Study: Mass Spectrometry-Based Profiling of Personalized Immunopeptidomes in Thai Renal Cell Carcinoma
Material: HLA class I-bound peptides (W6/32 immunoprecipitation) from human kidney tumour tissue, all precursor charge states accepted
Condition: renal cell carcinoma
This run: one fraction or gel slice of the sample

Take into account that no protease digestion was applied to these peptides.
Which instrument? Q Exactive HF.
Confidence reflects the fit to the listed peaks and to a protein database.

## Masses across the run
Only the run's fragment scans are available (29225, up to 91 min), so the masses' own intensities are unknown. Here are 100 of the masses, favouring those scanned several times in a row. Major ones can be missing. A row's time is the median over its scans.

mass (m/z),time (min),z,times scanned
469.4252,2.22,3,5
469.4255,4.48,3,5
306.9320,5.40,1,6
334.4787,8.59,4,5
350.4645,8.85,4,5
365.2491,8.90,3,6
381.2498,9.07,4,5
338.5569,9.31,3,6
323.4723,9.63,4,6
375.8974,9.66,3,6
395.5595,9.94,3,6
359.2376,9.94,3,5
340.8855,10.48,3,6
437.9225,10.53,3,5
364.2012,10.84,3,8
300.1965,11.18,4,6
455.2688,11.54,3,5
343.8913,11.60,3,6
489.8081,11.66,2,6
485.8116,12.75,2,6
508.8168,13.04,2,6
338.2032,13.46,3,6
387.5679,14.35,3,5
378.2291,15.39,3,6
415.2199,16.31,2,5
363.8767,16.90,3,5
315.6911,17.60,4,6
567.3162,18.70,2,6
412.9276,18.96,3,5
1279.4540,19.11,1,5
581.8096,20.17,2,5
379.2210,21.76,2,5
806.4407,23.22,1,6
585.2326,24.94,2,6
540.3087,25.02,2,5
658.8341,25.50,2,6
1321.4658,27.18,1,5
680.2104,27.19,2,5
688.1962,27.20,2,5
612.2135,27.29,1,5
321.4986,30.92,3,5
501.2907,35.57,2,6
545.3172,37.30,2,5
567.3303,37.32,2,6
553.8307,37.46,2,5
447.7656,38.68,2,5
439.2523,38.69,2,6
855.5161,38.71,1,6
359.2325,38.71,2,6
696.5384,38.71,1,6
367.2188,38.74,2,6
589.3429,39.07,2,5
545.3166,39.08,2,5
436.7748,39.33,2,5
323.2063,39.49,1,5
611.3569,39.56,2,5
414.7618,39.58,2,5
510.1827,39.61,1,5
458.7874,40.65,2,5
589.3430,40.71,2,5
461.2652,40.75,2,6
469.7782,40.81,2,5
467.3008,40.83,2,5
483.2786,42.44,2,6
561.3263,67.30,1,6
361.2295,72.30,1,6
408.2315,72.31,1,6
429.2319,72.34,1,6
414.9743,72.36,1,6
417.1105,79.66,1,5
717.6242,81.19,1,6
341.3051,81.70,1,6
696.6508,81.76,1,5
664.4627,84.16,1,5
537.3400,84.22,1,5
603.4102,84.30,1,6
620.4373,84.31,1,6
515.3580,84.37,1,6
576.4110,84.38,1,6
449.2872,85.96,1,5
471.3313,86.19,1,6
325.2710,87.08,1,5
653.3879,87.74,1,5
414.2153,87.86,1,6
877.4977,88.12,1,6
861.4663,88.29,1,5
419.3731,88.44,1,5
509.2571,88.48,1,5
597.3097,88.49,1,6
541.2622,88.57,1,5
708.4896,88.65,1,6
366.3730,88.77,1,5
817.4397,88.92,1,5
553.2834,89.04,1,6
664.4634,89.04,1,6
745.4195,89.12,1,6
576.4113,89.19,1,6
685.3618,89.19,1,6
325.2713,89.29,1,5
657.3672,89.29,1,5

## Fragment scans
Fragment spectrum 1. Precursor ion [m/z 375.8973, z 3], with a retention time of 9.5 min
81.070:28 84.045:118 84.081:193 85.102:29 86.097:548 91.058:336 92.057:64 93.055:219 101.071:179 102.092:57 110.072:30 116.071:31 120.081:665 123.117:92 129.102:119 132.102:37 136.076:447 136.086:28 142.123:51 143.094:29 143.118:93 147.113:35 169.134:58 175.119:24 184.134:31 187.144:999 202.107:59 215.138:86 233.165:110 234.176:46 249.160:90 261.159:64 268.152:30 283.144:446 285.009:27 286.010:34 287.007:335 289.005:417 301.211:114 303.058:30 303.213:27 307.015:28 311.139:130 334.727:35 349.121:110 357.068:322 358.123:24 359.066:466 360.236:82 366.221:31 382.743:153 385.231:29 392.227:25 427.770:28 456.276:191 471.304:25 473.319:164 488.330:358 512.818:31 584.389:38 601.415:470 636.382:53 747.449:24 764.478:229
Possible sequences:
- TLFYLGKRK (99%)
From: Sterile alpha motif domain-containing protein 9-like (SAMD9L, Q8IVG5)
Fragment assignments:
81.070 28 unknown
84.045 118 unknown
84.081 193 imm(K-NH3)
85.102 29 unknown
86.097 548 imm(L/I)
91.058 336 unknown
92.057 64 unknown
93.055 219 unknown
101.071 179 unknown
102.092 57 unknown
110.072 30 unknown
116.071 31 unknown
120.081 665 imm(F)
123.117 92 unknown
129.102 119 y1-H2O
132.102 37 unknown
136.076 447 imm(Y)
136.086 28 unknown
142.123 51 unknown
143.094 29 unknown
143.118 93 unknown
147.113 35 y1
169.134 58 unknown
175.119 24 unknown
184.134 31 unknown
187.144 999 a2
202.107 59 unknown
215.138 86 b2
233.165 110 int LF-CO
234.176 46 unknown
249.160 90 unknown
261.159 64 int LF
268.152 30 unknown
283.144 446 int FY-CO
285.009 27 unknown
286.010 34 unknown
287.007 335 unknown
289.005 417 unknown
301.211 114 y5++
303.058 30 unknown
303.213 27 y2
307.015 28 unknown
311.139 130 int FY
334.727 35 unknown
349.121 110 unknown
357.068 322 unknown
358.123 24 unknown
359.066 466 unknown
360.236 82 unknown
366.221 31 unknown
382.743 153 y6++
385.231 29 unknown
392.227 25 unknown
427.770 28 unknown
456.276 191 y7++
471.304 25 y4-NH3
473.319 164 unknown
488.330 358 y4
512.818 31 y8++
584.389 38 y5-NH3
601.415 470 y5
636.382 53 unknown
747.449 24 y6-NH3
764.478 229 y6

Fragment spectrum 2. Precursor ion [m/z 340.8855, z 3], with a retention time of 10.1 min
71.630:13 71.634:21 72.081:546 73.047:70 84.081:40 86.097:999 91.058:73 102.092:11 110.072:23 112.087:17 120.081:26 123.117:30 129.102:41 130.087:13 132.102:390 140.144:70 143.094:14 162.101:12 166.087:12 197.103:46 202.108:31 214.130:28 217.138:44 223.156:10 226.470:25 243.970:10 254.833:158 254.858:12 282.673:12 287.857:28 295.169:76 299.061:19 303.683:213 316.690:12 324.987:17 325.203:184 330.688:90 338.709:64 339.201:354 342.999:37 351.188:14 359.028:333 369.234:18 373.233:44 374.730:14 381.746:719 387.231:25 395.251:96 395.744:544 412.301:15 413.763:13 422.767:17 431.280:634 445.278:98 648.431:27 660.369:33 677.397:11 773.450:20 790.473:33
Possible sequences:
- GRHVRALVL (99%)
From: Ubiquitin-like modifier-activating enzyme 1 (UBA1, P22314)
Fragment assignments:
71.630 13 unknown
71.634 21 unknown
72.081 546 imm(V)
73.047 70 unknown
84.081 40 unknown
86.097 999 imm(L/I)
91.058 73 unknown
102.092 11 unknown
110.072 23 imm(H)
112.087 17 imm(R-NH3)
120.081 26 unknown
123.117 30 unknown
129.102 41 unknown
130.087 13 unknown
132.102 390 y1
140.144 70 unknown
143.094 14 unknown
162.101 12 unknown
166.087 12 unknown
197.103 46 b2-NH3
202.108 31 unknown
214.130 28 b2
217.138 44 unknown
223.156 10 unknown
226.470 25 unknown
243.970 10 unknown
254.833 158 unknown
254.858 12 unknown
282.673 12 unknown
287.857 28 unknown
295.169 76 b5-NH3++
299.061 19 unknown
303.683 213 b5++
316.690 12 unknown
324.987 17 unknown
325.203 184 unknown
330.688 90 b6-NH3++
338.709 64 unknown
339.201 354 b6++
342.999 37 unknown
351.188 14 b3
359.028 333 unknown
369.234 18 unknown
373.233 44 unknown
374.730 14 unknown
381.746 719 unknown
387.231 25 b7-NH3++
395.251 96 unknown
395.744 544 b7++
412.301 15 unknown
413.763 13 unknown
422.767 17 unknown
431.280 634 unknown
445.278 98 b8++
648.431 27 unknown
660.369 33 b6-NH3
677.397 11 b6
773.450 20 b7-NH3
790.473 33 b7

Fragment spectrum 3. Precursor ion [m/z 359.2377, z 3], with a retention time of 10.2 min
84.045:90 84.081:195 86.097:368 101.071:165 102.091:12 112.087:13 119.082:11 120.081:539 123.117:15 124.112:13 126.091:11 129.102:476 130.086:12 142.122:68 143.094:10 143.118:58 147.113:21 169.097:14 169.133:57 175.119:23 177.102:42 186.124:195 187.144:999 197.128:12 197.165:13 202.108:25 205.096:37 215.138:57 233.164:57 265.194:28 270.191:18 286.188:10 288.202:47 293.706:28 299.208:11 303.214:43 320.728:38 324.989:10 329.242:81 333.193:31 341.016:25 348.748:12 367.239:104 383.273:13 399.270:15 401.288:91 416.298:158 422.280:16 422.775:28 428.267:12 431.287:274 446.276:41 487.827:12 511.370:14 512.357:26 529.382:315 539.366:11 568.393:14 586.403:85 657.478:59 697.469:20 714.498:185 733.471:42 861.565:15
Possible sequences:
- TIFGKIIRK (99%)
From: Adenosine 5'-monophosphoramidase HINT1 (HINT1, P49773)
Fragment assignments:
84.045 90 unknown
84.081 195 imm(K-NH3)
86.097 368 imm(L/I)
101.071 165 unknown
102.091 12 unknown
112.087 13 imm(R-NH3)
119.082 11 unknown
120.081 539 imm(F)
123.117 15 unknown
124.112 13 unknown
126.091 11 unknown
129.102 476 y1-H2O
130.086 12 y1-NH3
142.122 68 unknown
143.094 10 unknown
143.118 58 unknown
147.113 21 y1
169.097 14 unknown
169.133 57 unknown
175.119 23 unknown
177.102 42 int FG-CO
186.124 195 int GK
187.144 999 a2
197.128 12 b2-H2O
197.165 13 unknown
202.108 25 unknown
205.096 37 int FG
215.138 57 b2
233.164 57 unknown
265.194 28 y4++
270.191 18 int IR
286.188 10 y2-NH3
288.202 47 unknown
293.706 28 unknown
299.208 11 int GKI
303.214 43 y2
320.728 38 y5-NH3++
324.989 10 unknown
329.242 81 y5++
333.193 31 int FGK
341.016 25 unknown
348.748 12 unknown
367.239 104 unknown
383.273 13 int IIR
399.270 15 y3-NH3
401.288 91 unknown
416.298 158 y3
422.280 16 unknown
422.775 28 y7-NH3++
428.267 12 unknown
431.287 274 y7++
446.276 41 int IFGK
487.827 12 y8++
511.370 14 y4-H2O
512.357 26 y4-NH3
529.382 315 y4
539.366 11 unknown
568.393 14 unknown
586.403 85 unknown
657.478 59 y5
697.469 20 y6-NH3
714.498 185 y6
733.471 42 unknown
861.565 15 y7

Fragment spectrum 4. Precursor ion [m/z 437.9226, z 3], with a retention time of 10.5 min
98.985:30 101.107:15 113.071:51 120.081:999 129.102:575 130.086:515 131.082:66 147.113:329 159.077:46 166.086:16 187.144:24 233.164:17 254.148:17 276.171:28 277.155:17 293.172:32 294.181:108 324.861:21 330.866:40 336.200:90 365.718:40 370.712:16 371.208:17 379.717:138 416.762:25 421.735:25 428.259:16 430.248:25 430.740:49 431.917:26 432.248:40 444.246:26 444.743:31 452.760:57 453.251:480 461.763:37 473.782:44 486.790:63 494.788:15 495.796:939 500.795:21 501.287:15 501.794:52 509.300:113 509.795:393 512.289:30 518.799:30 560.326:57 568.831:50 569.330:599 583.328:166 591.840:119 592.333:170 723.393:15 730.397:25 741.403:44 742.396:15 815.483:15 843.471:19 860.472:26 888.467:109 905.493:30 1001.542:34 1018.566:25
Possible sequences:
- GTIRSRSFIFK (99%)
From: Dual adapter for phosphotyrosine and 3-phosphotyrosine and 3-phosphoinositide (DAPP1, Q9UN19)
Fragment assignments:
98.985 30 unknown
101.107 15 imm(K)
113.071 51 unknown
120.081 999 imm(F)
129.102 575 y1-H2O
130.086 515 y1-NH3
131.082 66 a2
147.113 329 y1
159.077 46 b2
166.086 16 unknown
187.144 24 unknown
233.164 17 unknown
254.148 17 b3-H2O
276.171 28 y2-H2O
277.155 17 y2-NH3
293.172 32 unknown
294.181 108 y2
324.861 21 unknown
330.866 40 unknown
336.200 90 b6++
365.718 40 unknown
370.712 16 b7-H2O++
371.208 17 b7-NH3++
379.717 138 b7++
416.762 25 unknown
421.735 25 unknown
428.259 16 b4
430.248 25 unknown
430.740 49 unknown
431.917 26 parent-H2O+++
432.248 40 parent-NH3+++
444.246 26 b8-H2O++
444.743 31 b8-NH3++
452.760 57 unknown
453.251 480 b8++
461.763 37 unknown
473.782 44 unknown
486.790 63 unknown
494.788 15 unknown
495.796 939 unknown
500.795 21 unknown
501.287 15 unknown
501.794 52 unknown
509.300 113 unknown
509.795 393 b9++
512.289 30 y8-NH3++
518.799 30 unknown
560.326 57 unknown
568.831 50 y9-NH3++
569.330 599 unknown
583.328 166 b10++
591.840 119 unknown
592.333 170 unknown
723.393 15 unknown
730.397 25 unknown
741.403 44 b7-NH3
742.396 15 unknown
815.483 15 unknown
843.471 19 unknown
860.472 26 unknown
888.467 109 b8-NH3
905.493 30 b8
1001.542 34 b9-NH3
1018.566 25 unknown

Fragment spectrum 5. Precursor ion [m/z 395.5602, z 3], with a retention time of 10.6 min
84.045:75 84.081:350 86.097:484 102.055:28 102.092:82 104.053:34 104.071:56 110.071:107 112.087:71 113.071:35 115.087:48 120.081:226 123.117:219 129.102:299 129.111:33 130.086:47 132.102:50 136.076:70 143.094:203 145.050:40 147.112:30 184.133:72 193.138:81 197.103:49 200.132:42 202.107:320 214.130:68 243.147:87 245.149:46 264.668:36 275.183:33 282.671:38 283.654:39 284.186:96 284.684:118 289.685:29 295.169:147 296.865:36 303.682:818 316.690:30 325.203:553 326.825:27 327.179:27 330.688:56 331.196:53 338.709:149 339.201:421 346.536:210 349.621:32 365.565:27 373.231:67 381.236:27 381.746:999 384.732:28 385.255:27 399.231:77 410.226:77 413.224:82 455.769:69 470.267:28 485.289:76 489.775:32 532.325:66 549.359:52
Possible sequences:
- RRNPEPLRF (65%)
From: NADH dehydrogenase [ubiquinone] 1 subunit C2 (NDUFC2, O95298) (or a close relative), if the peptide is right
Fragment assignments:
84.045 75 imm(E-H2O)
84.081 350 unknown
86.097 484 imm(L/I)
102.055 28 imm(E)
102.092 82 unknown
104.053 34 unknown
104.071 56 unknown
110.071 107 unknown
112.087 71 imm(R-NH3)
113.071 35 unknown
115.087 48 unknown
120.081 226 imm(F)
123.117 219 unknown
129.102 299 unknown
129.111 33 a1
130.086 47 unknown
132.102 50 unknown
136.076 70 unknown
143.094 203 unknown
145.050 40 unknown
147.112 30 unknown
184.133 72 unknown
193.138 81 unknown
197.103 49 unknown
200.132 42 unknown
202.107 320 unknown
214.130 68 b3++
243.147 87 unknown
245.149 46 unknown
264.668 36 unknown
275.183 33 unknown
282.671 38 unknown
283.654 39 unknown
284.186 96 unknown
284.684 118 unknown
289.685 29 unknown
295.169 147 unknown
296.865 36 unknown
303.682 818 unknown
316.690 30 unknown
325.203 553 unknown
326.825 27 unknown
327.179 27 b5++
330.688 56 unknown
331.196 53 unknown
338.709 149 unknown
339.201 421 unknown
346.536 210 unknown
349.621 32 unknown
365.565 27 unknown
373.231 67 unknown
381.236 27 unknown
381.746 999 unknown
384.732 28 unknown
385.255 27 unknown
399.231 77 unknown
410.226 77 b3-NH3
413.224 82 unknown
455.769 69 unknown
470.267 28 unknown
485.289 76 unknown
489.775 32 unknown
532.325 66 y4
549.359 52 unknown

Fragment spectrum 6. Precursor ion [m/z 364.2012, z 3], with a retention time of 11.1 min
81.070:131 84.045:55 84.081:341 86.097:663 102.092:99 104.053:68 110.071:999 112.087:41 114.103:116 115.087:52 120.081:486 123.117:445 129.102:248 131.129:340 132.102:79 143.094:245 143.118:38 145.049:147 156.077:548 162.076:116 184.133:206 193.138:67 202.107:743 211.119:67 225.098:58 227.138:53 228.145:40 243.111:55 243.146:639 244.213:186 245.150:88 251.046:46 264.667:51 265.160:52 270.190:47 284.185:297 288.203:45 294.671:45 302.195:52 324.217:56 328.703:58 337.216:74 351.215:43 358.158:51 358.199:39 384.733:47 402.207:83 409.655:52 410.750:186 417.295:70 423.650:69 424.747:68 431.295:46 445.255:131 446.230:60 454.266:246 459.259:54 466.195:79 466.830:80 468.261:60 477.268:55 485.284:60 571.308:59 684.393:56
Possible sequences:
- ARFRGIFSH (99%)
From: AH receptor-interacting protein (AIP, O00170)
Fragment assignments:
81.070 131 unknown
84.045 55 unknown
84.081 341 unknown
86.097 663 imm(L/I)
102.092 99 unknown
104.053 68 unknown
110.071 999 imm(H)
112.087 41 imm(R-NH3)
114.103 116 unknown
115.087 52 unknown
120.081 486 imm(F)
123.117 445 unknown
129.102 248 unknown
131.129 340 unknown
132.102 79 unknown
143.094 245 unknown
143.118 38 unknown
145.049 147 unknown
156.077 548 y1
162.076 116 unknown
184.133 206 unknown
193.138 67 unknown
202.107 743 unknown
211.119 67 b2-NH3
225.098 58 y2-H2O
227.138 53 unknown
228.145 40 b2
243.111 55 y2
243.146 639 unknown
244.213 186 unknown
245.150 88 unknown
251.046 46 unknown
264.667 51 unknown
265.160 52 unknown
270.190 47 unknown
284.185 297 unknown
288.203 45 unknown
294.671 45 b5++
302.195 52 unknown
324.217 56 unknown
328.703 58 unknown
337.216 74 unknown
351.215 43 b6++
358.158 51 unknown
358.199 39 parent-H2O+++
384.733 47 unknown
402.207 83 unknown
409.655 52 unknown
410.750 186 unknown
417.295 70 unknown
423.650 69 unknown
424.747 68 b7++
431.295 46 unknown
445.255 131 unknown
446.230 60 unknown
454.266 246 unknown
459.259 54 b8-H2O++
466.195 79 unknown
466.830 80 unknown
468.261 60 b8++
477.268 55 unknown
485.284 60 unknown
571.308 59 b5-NH3
684.393 56 b6-NH3

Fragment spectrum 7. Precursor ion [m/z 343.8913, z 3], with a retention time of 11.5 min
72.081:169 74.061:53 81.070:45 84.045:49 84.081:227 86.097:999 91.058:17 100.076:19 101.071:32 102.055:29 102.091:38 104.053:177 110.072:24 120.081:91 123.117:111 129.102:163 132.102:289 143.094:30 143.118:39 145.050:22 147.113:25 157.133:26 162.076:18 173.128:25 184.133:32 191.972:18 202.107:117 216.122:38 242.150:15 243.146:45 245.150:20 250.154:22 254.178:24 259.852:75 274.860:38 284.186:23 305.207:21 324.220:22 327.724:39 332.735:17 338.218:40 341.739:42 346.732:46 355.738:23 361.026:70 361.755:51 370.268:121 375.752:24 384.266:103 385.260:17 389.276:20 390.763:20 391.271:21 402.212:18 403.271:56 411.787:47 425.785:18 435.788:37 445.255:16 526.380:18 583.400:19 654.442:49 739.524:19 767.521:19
Possible sequences:
- KRLKGALML (99%)
From: Apoptotic chromatin condensation inducer in the nucleus (ACIN1, Q9UKV3)
Fragment assignments:
72.081 169 unknown
74.061 53 unknown
81.070 45 unknown
84.045 49 unknown
84.081 227 imm(K-NH3)
86.097 999 imm(L/I)
91.058 17 unknown
100.076 19 unknown
101.071 32 unknown
102.055 29 unknown
102.091 38 unknown
104.053 177 imm(M)
110.072 24 unknown
120.081 91 unknown
123.117 111 unknown
129.102 163 unknown
132.102 289 y1
143.094 30 unknown
143.118 39 unknown
145.050 22 unknown
147.113 25 unknown
157.133 26 unknown
162.076 18 unknown
173.128 25 unknown
184.133 32 unknown
191.972 18 unknown
202.107 117 unknown
216.122 38 unknown
242.150 15 int GAL
243.146 45 unknown
245.150 20 unknown
250.154 22 unknown
254.178 24 unknown
259.852 75 unknown
274.860 38 unknown
284.186 23 unknown
305.207 21 unknown
324.220 22 unknown
327.724 39 b6++
332.735 17 unknown
338.218 40 parent-NH3+++
341.739 42 unknown
346.732 46 unknown
355.738 23 unknown
361.026 70 unknown
361.755 51 unknown
370.268 121 unknown
375.752 24 b7-NH3++
384.266 103 b7++
385.260 17 unknown
389.276 20 unknown
390.763 20 unknown
391.271 21 unknown
402.212 18 unknown
403.271 56 unknown
411.787 47 unknown
425.785 18 unknown
435.788 37 unknown
445.255 16 unknown
526.380 18 b4
583.400 19 b5
654.442 49 b6
739.524 19 unknown
767.521 19 b7

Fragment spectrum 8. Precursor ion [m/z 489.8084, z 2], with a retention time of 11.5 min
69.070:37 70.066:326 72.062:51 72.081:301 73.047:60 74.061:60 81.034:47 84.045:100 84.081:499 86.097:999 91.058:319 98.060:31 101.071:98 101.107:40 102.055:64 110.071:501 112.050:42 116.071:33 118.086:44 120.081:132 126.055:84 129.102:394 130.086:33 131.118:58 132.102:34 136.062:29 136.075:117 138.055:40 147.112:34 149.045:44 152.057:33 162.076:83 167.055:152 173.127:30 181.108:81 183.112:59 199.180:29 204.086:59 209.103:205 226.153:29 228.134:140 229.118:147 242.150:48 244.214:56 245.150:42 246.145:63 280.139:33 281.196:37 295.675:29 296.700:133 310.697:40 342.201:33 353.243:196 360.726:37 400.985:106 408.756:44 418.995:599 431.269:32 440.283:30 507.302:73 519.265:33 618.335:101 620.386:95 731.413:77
Possible sequences:
- HAAKVILQV (99%)
From: E3 ubiquitin-protein ligase RNF213 (RNF213, Q63HN8)
Fragment assignments:
69.070 37 unknown
70.066 326 unknown
72.062 51 unknown
72.081 301 imm(V)
73.047 60 unknown
74.061 60 unknown
81.034 47 unknown
84.045 100 imm(Q-NH3)
84.081 499 imm(K-NH3)
86.097 999 imm(L/I)
91.058 319 unknown
98.060 31 unknown
101.071 98 imm(Q)
101.107 40 imm(K)
102.055 64 unknown
110.071 501 imm(H)
112.050 42 unknown
116.071 33 unknown
118.086 44 y1
120.081 132 unknown
126.055 84 unknown
129.102 394 unknown
130.086 33 unknown
131.118 58 unknown
132.102 34 unknown
136.062 29 unknown
136.075 117 unknown
138.055 40 unknown
147.112 34 unknown
149.045 44 unknown
152.057 33 unknown
162.076 83 unknown
167.055 152 unknown
173.127 30 unknown
181.108 81 a2
183.112 59 unknown
199.180 29 unknown
204.086 59 unknown
209.103 205 b2
226.153 29 unknown
228.134 140 y2-H2O
229.118 147 y2-NH3
242.150 48 unknown
244.214 56 unknown
245.150 42 b5-H2O++
246.145 63 y2
280.139 33 b3
281.196 37 unknown
295.675 29 unknown
296.700 133 unknown
310.697 40 b6++
342.201 33 y3-NH3
353.243 196 unknown
360.726 37 unknown
400.985 106 unknown
408.756 44 unknown
418.995 599 unknown
431.269 32 b8++
440.283 30 unknown
507.302 73 b5
519.265 33 unknown
618.335 101 unknown
620.386 95 b6
731.413 77 unknown

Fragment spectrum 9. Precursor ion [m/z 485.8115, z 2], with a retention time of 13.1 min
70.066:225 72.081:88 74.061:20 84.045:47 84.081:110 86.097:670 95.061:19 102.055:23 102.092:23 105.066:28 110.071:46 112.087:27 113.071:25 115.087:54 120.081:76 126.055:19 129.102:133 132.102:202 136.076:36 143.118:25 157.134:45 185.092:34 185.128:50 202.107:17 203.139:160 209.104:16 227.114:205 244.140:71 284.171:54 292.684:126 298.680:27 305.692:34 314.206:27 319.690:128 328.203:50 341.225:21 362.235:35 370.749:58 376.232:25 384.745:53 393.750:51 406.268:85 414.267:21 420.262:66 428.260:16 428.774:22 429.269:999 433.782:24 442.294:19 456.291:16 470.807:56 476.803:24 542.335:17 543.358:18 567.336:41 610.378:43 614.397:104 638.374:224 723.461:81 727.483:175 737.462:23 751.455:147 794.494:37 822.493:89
Possible sequences:
- SRIARALAL (99%)
From: CCN family member 1 (CCN1, O00622)
Fragment assignments:
70.066 225 unknown
72.081 88 unknown
74.061 20 unknown
84.045 47 unknown
84.081 110 unknown
86.097 670 imm(L/I)
95.061 19 unknown
102.055 23 unknown
102.092 23 unknown
105.066 28 unknown
110.071 46 unknown
112.087 27 imm(R-NH3)
113.071 25 unknown
115.087 54 unknown
120.081 76 unknown
126.055 19 unknown
129.102 133 unknown
132.102 202 y1
136.076 36 unknown
143.118 25 unknown
157.134 45 unknown
185.092 34 unknown
185.128 50 y2-H2O
202.107 17 unknown
203.139 160 y2
209.104 16 unknown
227.114 205 b2-NH3
244.140 71 b2
284.171 54 b5-NH3++
292.684 126 b5++
298.680 27 unknown
305.692 34 unknown
314.206 27 unknown
319.690 128 b6-NH3++
328.203 50 b6++
341.225 21 unknown
362.235 35 unknown
370.749 58 unknown
376.232 25 b7-NH3++
384.745 53 b7++
393.750 51 unknown
406.268 85 unknown
414.267 21 unknown
420.262 66 b8++
428.260 16 b4
428.774 22 unknown
429.269 999 unknown
433.782 24 y8-NH3++
442.294 19 y8++
456.291 16 unknown
470.807 56 unknown
476.803 24 parent-H2O++
542.335 17 unknown
543.358 18 y5
567.336 41 b5-NH3
610.378 43 unknown
614.397 104 y6
638.374 224 b6-NH3
723.461 81 unknown
727.483 175 y7
737.462 23 unknown
751.455 147 b7-NH3
794.494 37 unknown
822.493 89 b8-NH3

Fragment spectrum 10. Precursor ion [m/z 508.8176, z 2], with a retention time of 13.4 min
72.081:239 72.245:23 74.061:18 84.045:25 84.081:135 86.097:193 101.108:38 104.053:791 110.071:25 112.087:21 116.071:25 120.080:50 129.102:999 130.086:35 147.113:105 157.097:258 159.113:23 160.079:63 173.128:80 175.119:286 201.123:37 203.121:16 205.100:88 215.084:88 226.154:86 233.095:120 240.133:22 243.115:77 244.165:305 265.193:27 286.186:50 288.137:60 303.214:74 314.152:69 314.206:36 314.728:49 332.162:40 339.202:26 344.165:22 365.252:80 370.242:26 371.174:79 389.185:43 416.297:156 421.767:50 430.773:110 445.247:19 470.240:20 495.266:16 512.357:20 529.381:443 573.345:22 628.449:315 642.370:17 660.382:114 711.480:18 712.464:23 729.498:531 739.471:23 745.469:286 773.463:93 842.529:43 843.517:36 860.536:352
Possible sequences:
- GVMTVLIKR (99%)
From: Heat shock cognate 71 kDa protein (HSPA8, P11142)
Fragment assignments:
72.081 239 imm(V)
72.245 23 unknown
74.061 18 imm(T)
84.045 25 unknown
84.081 135 imm(K-NH3)
86.097 193 imm(L/I)
101.108 38 imm(K)
104.053 791 imm(M)
110.071 25 unknown
112.087 21 imm(R-NH3)
116.071 25 unknown
120.080 50 unknown
129.102 999 a2
130.086 35 unknown
147.113 105 unknown
157.097 258 b2
159.113 23 unknown
160.079 63 unknown
173.128 80 int TV-CO
175.119 286 y1
201.123 37 int TV
203.121 16 unknown
205.100 88 int MT-CO
215.084 88 int MT-H2O
226.154 86 unknown
233.095 120 int MT
240.133 22 unknown
243.115 77 unknown
244.165 305 unknown
265.193 27 y4++
286.186 50 y2-NH3
288.137 60 b3
303.214 74 y2
314.152 69 int VMT-H2O
314.206 36 int TVL
314.728 49 y5++
332.162 40 int VMT
339.202 26 unknown
344.165 22 unknown
365.252 80 y6++
370.242 26 unknown
371.174 79 b4-H2O
389.185 43 b4
416.297 156 y3
421.767 50 unknown
430.773 110 y7++
445.247 19 int MTVL
470.240 20 b5-H2O
495.266 16 unknown
512.357 20 y4-NH3
529.381 443 y4
573.345 22 unknown
628.449 315 y5
642.370 17 unknown
660.382 114 unknown
711.480 18 y6-H2O
712.464 23 y6-NH3
729.498 531 y6
739.471 23 unknown
745.469 286 unknown
773.463 93 unknown
842.529 43 unknown
843.517 36 y7-NH3
860.536 352 y7

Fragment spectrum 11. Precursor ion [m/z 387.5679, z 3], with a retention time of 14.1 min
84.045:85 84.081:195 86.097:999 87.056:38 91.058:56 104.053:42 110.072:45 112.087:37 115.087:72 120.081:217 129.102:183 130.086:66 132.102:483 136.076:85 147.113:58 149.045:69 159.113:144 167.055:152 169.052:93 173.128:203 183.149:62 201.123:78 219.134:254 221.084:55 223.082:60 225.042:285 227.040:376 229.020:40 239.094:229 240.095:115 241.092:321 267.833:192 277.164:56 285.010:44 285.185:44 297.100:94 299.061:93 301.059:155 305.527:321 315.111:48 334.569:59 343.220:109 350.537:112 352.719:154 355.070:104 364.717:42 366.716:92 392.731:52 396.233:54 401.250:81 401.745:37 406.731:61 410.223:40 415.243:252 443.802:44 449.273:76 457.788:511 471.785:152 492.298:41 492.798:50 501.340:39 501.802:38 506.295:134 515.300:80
Possible sequences:
- RRKQYPISL (99%)
From: ATP-dependent RNA helicase DDX3X (DDX3X, O00571) (or a close relative)
Fragment assignments:
84.045 85 imm(Q-NH3)
84.081 195 imm(K-NH3)
86.097 999 imm(L/I)
87.056 38 unknown
91.058 56 unknown
104.053 42 unknown
110.072 45 unknown
112.087 37 imm(R-NH3)
115.087 72 unknown
120.081 217 unknown
129.102 183 unknown
130.086 66 unknown
132.102 483 y1
136.076 85 imm(Y)
147.113 58 unknown
149.045 69 unknown
159.113 144 unknown
167.055 152 unknown
169.052 93 unknown
173.128 203 unknown
183.149 62 unknown
201.123 78 y2-H2O
219.134 254 y2
221.084 55 unknown
223.082 60 unknown
225.042 285 unknown
227.040 376 unknown
229.020 40 unknown
239.094 229 unknown
240.095 115 unknown
241.092 321 unknown
267.833 192 unknown
277.164 56 unknown
285.010 44 unknown
285.185 44 b4++
297.100 94 unknown
299.061 93 unknown
301.059 155 unknown
305.527 321 unknown
315.111 48 unknown
334.569 59 unknown
343.220 109 unknown
350.537 112 unknown
352.719 154 unknown
355.070 104 unknown
364.717 42 unknown
366.716 92 b5++
392.731 52 unknown
396.233 54 unknown
401.250 81 unknown
401.745 37 unknown
406.731 61 b6-NH3++
410.223 40 unknown
415.243 252 b6++
443.802 44 unknown
449.273 76 unknown
457.788 511 unknown
471.785 152 b7++
492.298 41 unknown
492.798 50 unknown
501.340 39 unknown
501.802 38 unknown
506.295 134 b8-H2O++
515.300 80 b8++

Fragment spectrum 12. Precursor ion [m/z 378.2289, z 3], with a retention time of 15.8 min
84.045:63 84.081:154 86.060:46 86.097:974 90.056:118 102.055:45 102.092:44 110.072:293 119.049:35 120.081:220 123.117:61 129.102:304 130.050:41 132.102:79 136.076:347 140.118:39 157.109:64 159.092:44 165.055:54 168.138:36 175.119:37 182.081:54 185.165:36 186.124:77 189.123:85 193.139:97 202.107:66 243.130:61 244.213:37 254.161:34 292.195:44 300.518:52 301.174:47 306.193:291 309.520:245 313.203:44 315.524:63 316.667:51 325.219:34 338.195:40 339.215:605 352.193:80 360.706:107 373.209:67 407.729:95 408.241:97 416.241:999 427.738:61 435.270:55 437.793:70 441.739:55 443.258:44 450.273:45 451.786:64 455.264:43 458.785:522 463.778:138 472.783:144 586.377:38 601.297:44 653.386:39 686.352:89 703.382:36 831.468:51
Possible sequences:
- RRFWGKIVA (99%)
From: GTP-binding protein GEM (GEM, P55040)
Fragment assignments:
84.045 63 unknown
84.081 154 imm(K-NH3)
86.060 46 unknown
86.097 974 imm(L/I)
90.056 118 y1
102.055 45 unknown
102.092 44 unknown
110.072 293 unknown
119.049 35 unknown
120.081 220 imm(F)
123.117 61 unknown
129.102 304 unknown
130.050 41 unknown
132.102 79 unknown
136.076 347 unknown
140.118 39 unknown
157.109 64 b2++
159.092 44 imm(W)
165.055 54 unknown
168.138 36 unknown
175.119 37 unknown
182.081 54 unknown
185.165 36 unknown
186.124 77 unknown
189.123 85 y2
193.139 97 unknown
202.107 66 unknown
243.130 61 unknown
244.213 37 unknown
254.161 34 unknown
292.195 44 unknown
300.518 52 unknown
301.174 47 unknown
306.193 291 unknown
309.520 245 unknown
313.203 44 unknown
315.524 63 unknown
316.667 51 unknown
325.219 34 unknown
338.195 40 unknown
339.215 605 unknown
352.193 80 b5++
360.706 107 unknown
373.209 67 unknown
407.729 95 b6-NH3++
408.241 97 unknown
416.241 999 b6++
427.738 61 unknown
435.270 55 unknown
437.793 70 unknown
441.739 55 unknown
443.258 44 unknown
450.273 45 unknown
451.786 64 unknown
455.264 43 unknown
458.785 522 unknown
463.778 138 b7-H2O++
472.783 144 b7++
586.377 38 unknown
601.297 44 unknown
653.386 39 unknown
686.352 89 b5-NH3
703.382 36 b5
831.468 51 b6

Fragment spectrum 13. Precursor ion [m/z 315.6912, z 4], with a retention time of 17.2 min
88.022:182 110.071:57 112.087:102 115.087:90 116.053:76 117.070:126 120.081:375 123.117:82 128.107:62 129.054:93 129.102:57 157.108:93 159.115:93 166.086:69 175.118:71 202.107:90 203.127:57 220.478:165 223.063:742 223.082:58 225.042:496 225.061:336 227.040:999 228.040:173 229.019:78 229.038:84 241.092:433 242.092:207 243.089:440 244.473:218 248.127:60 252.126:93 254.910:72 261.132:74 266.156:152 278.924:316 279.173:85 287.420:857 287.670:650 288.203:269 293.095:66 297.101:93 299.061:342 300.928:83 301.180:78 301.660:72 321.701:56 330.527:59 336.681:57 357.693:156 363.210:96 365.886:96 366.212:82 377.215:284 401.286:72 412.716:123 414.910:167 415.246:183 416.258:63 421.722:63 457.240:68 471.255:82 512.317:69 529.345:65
Possible sequences:
- RRFRDQIRL (90%)
From: Basement membrane-specific heparan sulfate proteoglycan core protein (HSPG2, P98160)
Fragment assignments:
88.022 182 unknown
110.071 57 unknown
112.087 102 imm(R-NH3)
115.087 90 unknown
116.053 76 unknown
117.070 126 unknown
120.081 375 imm(F)
123.117 82 unknown
128.107 62 unknown
129.054 93 unknown
129.102 57 unknown
157.108 93 b2++
159.115 93 unknown
166.086 69 unknown
175.118 71 unknown
202.107 90 unknown
203.127 57 unknown
220.478 165 unknown
223.063 742 unknown
223.082 58 unknown
225.042 496 unknown
225.061 336 unknown
227.040 999 unknown
228.040 173 unknown
229.019 78 unknown
229.038 84 unknown
241.092 433 unknown
242.092 207 unknown
243.089 440 unknown
244.473 218 b5+++
248.127 60 unknown
252.126 93 unknown
254.910 72 unknown
261.132 74 unknown
266.156 152 unknown
278.924 316 unknown
279.173 85 unknown
287.420 857 unknown
287.670 650 unknown
288.203 269 y2
293.095 66 unknown
297.101 93 unknown
299.061 342 unknown
300.928 83 unknown
301.180 78 unknown
301.660 72 unknown
321.701 56 unknown
330.527 59 unknown
336.681 57 unknown
357.693 156 b5-NH3++
363.210 96 unknown
365.886 96 unknown
366.212 82 unknown
377.215 284 unknown
401.286 72 y3
412.716 123 unknown
414.910 167 unknown
415.246 183 unknown
416.258 63 unknown
421.722 63 b6-NH3++
457.240 68 unknown
471.255 82 unknown
512.317 69 y4-NH3
529.345 65 y4

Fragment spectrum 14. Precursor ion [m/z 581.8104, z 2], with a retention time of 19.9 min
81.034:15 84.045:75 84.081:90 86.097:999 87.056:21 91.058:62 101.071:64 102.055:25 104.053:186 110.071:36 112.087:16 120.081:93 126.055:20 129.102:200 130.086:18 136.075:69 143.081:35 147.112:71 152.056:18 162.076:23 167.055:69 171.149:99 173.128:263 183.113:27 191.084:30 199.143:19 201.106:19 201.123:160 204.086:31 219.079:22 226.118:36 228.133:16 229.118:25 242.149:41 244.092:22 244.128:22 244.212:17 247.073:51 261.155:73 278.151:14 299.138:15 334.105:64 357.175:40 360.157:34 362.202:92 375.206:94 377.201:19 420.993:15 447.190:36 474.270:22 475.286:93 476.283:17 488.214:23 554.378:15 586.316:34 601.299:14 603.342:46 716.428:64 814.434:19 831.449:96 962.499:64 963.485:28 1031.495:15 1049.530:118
Possible sequences:
- ISMDLQLTNK (99%)
From: AP-1 complex subunit beta-1 (AP1B1, Q10567)
Fragment assignments:
81.034 15 unknown
84.045 75 imm(Q-NH3)
84.081 90 imm(K-NH3)
86.097 999 imm(L/I)
87.056 21 imm(N)
91.058 62 unknown
101.071 64 imm(Q)
102.055 25 unknown
104.053 186 imm(M)
110.071 36 unknown
112.087 16 unknown
120.081 93 unknown
126.055 20 unknown
129.102 200 y1-H2O
130.086 18 y1-NH3
136.075 69 unknown
143.081 35 unknown
147.112 71 y1
152.056 18 unknown
162.076 23 unknown
167.055 69 unknown
171.149 99 unknown
173.128 263 a2
183.113 27 b2-H2O
191.084 30 int SM-CO
199.143 19 unknown
201.106 19 unknown
201.123 160 b2
204.086 31 unknown
219.079 22 int SM
226.118 36 unknown
228.133 16 unknown
229.118 25 int DL
242.149 41 int LQ
244.092 22 unknown
244.128 22 y2-NH3
244.212 17 unknown
247.073 51 int MD
261.155 73 y2
278.151 14 unknown
299.138 15 unknown
334.105 64 int SMD
357.175 40 int DLQ
360.157 34 int MDL
362.202 92 y3
375.206 94 unknown
377.201 19 unknown
420.993 15 unknown
447.190 36 b4
474.270 22 unknown
475.286 93 y4
476.283 17 unknown
488.214 23 int MDLQ
554.378 15 unknown
586.316 34 y5-NH3
601.299 14 unknown
603.342 46 y5
716.428 64 y6
814.434 19 y7-NH3
831.449 96 y7
962.499 64 y8
963.485 28 unknown
1031.495 15 unknown
1049.530 118 y9

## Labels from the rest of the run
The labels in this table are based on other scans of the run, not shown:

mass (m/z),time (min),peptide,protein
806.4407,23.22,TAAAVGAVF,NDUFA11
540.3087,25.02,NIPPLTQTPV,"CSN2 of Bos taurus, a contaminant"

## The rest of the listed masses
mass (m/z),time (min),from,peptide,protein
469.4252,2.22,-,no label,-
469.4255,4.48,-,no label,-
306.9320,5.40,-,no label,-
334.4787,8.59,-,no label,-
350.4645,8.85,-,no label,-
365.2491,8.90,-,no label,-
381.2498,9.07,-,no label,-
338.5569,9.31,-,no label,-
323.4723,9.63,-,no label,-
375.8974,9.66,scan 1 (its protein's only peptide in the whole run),TLFYLGKRK,SAMD9L (rests on one peptide)
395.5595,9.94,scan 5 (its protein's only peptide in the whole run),RRNPEPLRF (uncertain),"NDUFC2 (or a close relative), if the peptide is right (rests on one peptide)"
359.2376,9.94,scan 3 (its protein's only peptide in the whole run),TIFGKIIRK,HINT1 (rests on one peptide)
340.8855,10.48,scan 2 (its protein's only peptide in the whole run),GRHVRALVL,UBA1 (rests on one peptide)
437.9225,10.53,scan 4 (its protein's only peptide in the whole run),GTIRSRSFIFK,DAPP1 (rests on one peptide)
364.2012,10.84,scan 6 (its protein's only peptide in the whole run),ARFRGIFSH,AIP (rests on one peptide)
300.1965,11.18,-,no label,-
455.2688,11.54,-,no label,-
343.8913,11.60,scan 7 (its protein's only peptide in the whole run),KRLKGALML,ACIN1 (rests on one peptide)
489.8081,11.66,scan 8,HAAKVILQV,RNF213
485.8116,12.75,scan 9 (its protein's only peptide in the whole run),SRIARALAL,CCN1 (rests on one peptide)
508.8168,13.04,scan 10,GVMTVLIKR,HSPA8
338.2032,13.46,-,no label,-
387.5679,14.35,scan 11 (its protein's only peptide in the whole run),RRKQYPISL,DDX3X (or a close relative) (rests on one peptide)
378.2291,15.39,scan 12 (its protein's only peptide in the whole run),RRFWGKIVA,GEM (rests on one peptide)
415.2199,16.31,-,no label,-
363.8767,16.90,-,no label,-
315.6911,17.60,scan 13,RRFRDQIRL,HSPG2
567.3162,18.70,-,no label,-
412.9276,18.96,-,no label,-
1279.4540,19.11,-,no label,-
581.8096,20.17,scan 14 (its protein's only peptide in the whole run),ISMDLQLTNK,AP1B1 (rests on one peptide)
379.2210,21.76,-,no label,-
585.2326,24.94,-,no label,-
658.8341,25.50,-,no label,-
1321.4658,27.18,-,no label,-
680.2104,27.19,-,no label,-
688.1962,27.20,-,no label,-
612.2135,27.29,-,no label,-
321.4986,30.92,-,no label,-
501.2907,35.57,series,"likely a PEG-type polymer or detergent, one of a series 44.026 Da apart in neutral mass",-
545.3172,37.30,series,"likely a PEG-type polymer or detergent, one of a series 44.026 Da apart in neutral mass",-
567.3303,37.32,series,"likely a PEG-type polymer or detergent, one of a series 44.026 Da apart in neutral mass",-
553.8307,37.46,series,"likely a PEG-type polymer or detergent, one of a series 44.026 Da apart in neutral mass",-
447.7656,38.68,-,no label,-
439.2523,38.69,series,"likely a PEG-type polymer or detergent, one of a series 44.026 Da apart in neutral mass",-
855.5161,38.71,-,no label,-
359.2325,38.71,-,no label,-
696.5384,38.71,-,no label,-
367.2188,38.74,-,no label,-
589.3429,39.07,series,"likely a PEG-type polymer or detergent, one of a series 44.026 Da apart in neutral mass",-
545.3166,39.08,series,"likely a PEG-type polymer or detergent, one of a series 44.026 Da apart in neutral mass",-
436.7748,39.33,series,"likely a PEG-type polymer or detergent, one of a series 44.026 Da apart in neutral mass",-
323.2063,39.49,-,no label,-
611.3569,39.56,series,"likely a PEG-type polymer or detergent, one of a series 44.026 Da apart in neutral mass",-
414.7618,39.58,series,"likely a PEG-type polymer or detergent, one of a series 44.026 Da apart in neutral mass",-
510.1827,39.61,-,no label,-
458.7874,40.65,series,"likely a PEG-type polymer or detergent, one of a series 44.026 Da apart in neutral mass",-
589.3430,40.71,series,"likely a PEG-type polymer or detergent, one of a series 44.026 Da apart in neutral mass",-
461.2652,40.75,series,"likely a PEG-type polymer or detergent, one of a series 44.026 Da apart in neutral mass",-
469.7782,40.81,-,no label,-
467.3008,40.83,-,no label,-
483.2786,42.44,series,"likely a PEG-type polymer or detergent, one of a series 44.026 Da apart in neutral mass",-
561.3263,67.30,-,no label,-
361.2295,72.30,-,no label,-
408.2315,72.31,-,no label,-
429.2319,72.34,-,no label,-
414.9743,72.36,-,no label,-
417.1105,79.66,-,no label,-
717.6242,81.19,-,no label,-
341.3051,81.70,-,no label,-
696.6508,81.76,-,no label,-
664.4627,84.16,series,"likely a PEG-type polymer or detergent, one of a series 44.026 Da apart in neutral mass",-
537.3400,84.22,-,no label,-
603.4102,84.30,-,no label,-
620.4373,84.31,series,"likely a PEG-type polymer or detergent, one of a series 44.026 Da apart in neutral mass",-
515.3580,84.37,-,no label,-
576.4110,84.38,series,"likely a PEG-type polymer or detergent, one of a series 44.026 Da apart in neutral mass",-
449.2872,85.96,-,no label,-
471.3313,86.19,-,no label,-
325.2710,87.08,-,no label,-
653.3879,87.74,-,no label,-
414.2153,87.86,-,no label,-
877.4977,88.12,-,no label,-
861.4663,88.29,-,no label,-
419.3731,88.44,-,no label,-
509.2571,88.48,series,"likely a PEG-type polymer or detergent, one of a series 44.026 Da apart in neutral mass",-
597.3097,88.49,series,"likely a PEG-type polymer or detergent, one of a series 44.026 Da apart in neutral mass",-
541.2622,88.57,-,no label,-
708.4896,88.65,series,"likely a PEG-type polymer or detergent, one of a series 44.026 Da apart in neutral mass",-
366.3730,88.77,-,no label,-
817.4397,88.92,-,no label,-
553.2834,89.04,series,"likely a PEG-type polymer or detergent, one of a series 44.026 Da apart in neutral mass",-
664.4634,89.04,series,"likely a PEG-type polymer or detergent, one of a series 44.026 Da apart in neutral mass",-
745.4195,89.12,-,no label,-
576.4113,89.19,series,"likely a PEG-type polymer or detergent, one of a series 44.026 Da apart in neutral mass",-
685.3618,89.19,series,"likely a PEG-type polymer or detergent, one of a series 44.026 Da apart in neutral mass",-
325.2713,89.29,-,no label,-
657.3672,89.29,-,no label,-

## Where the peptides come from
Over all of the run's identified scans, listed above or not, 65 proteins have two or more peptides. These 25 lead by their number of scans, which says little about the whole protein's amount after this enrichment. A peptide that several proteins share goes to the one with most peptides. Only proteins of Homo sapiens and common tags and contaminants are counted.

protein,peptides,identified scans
"Heat shock cognate 71 kDa protein (HSPA8, P11142)",2,12
"Caveolae-associated protein 1 (CAVIN1, Q6NZI2)",2,10
"Heterogeneous nuclear ribonucleoprotein Q (SYNCRIP, O60506) (or a close relative)",2,9
"Vimentin (VIM, P08670)",8,8
"Fibrinogen gamma chain (FGG, P02679)",4,8
"Fibrinogen beta chain (FGB, P02675)",3,8
"NADH dehydrogenase [ubiquinone] 1 alpha subcomplex subunit 11 (NDUFA11, Q86Y39)",2,7
"Basement membrane-specific heparan sulfate proteoglycan core protein (HSPG2, P98160)",3,6
"Small ribosomal subunit protein uS14 (RPS29, P62273)",2,6
"Plasmanylethanolamine desaturase 1 (PEDS1, A5PLL7)",2,6
"Neuroblast differentiation-associated protein AHNAK (AHNAK, Q09666)",5,5
"Actin, cytoplasmic 2 (ACTG1, P63261) (or a close relative)",4,5
"Histone H2A type 1-B/E (H2AC4, P04908) (or a close relative)",3,5
"Ras GTPase-activating-like protein IQGAP1 (IQGAP1, P46940)",3,5
"X-ray repair cross-complementing protein 5 (XRCC5, P13010)",3,5
"Endoplasmic reticulum chaperone BiP (HSPA5, P11021)",2,5
"E3 ubiquitin-protein ligase RNF213 (RNF213, Q63HN8)",3,4
"Coatomer subunit alpha (COPA, P53621)",3,4
"Chromobox protein homolog 6 (CBX6, O95503)",2,4
"Eukaryotic initiation factor 4A-I (EIF4A1, P60842)",2,4
"Histone H3.1 (H3C1, P68431) (or a close relative)",2,4
"26S proteasome regulatory subunit 6A (PSMC3, P17980)",2,4
"HIG1 domain family member 1A, mitochondrial (HIGD1A, Q9Y241)",2,4
"Mitochondrial import inner membrane translocase subunit Tim23B (TIMM23B, Q5SRD1) (or a close relative)",2,4
"Gelsolin (GSN, P06396)",3,3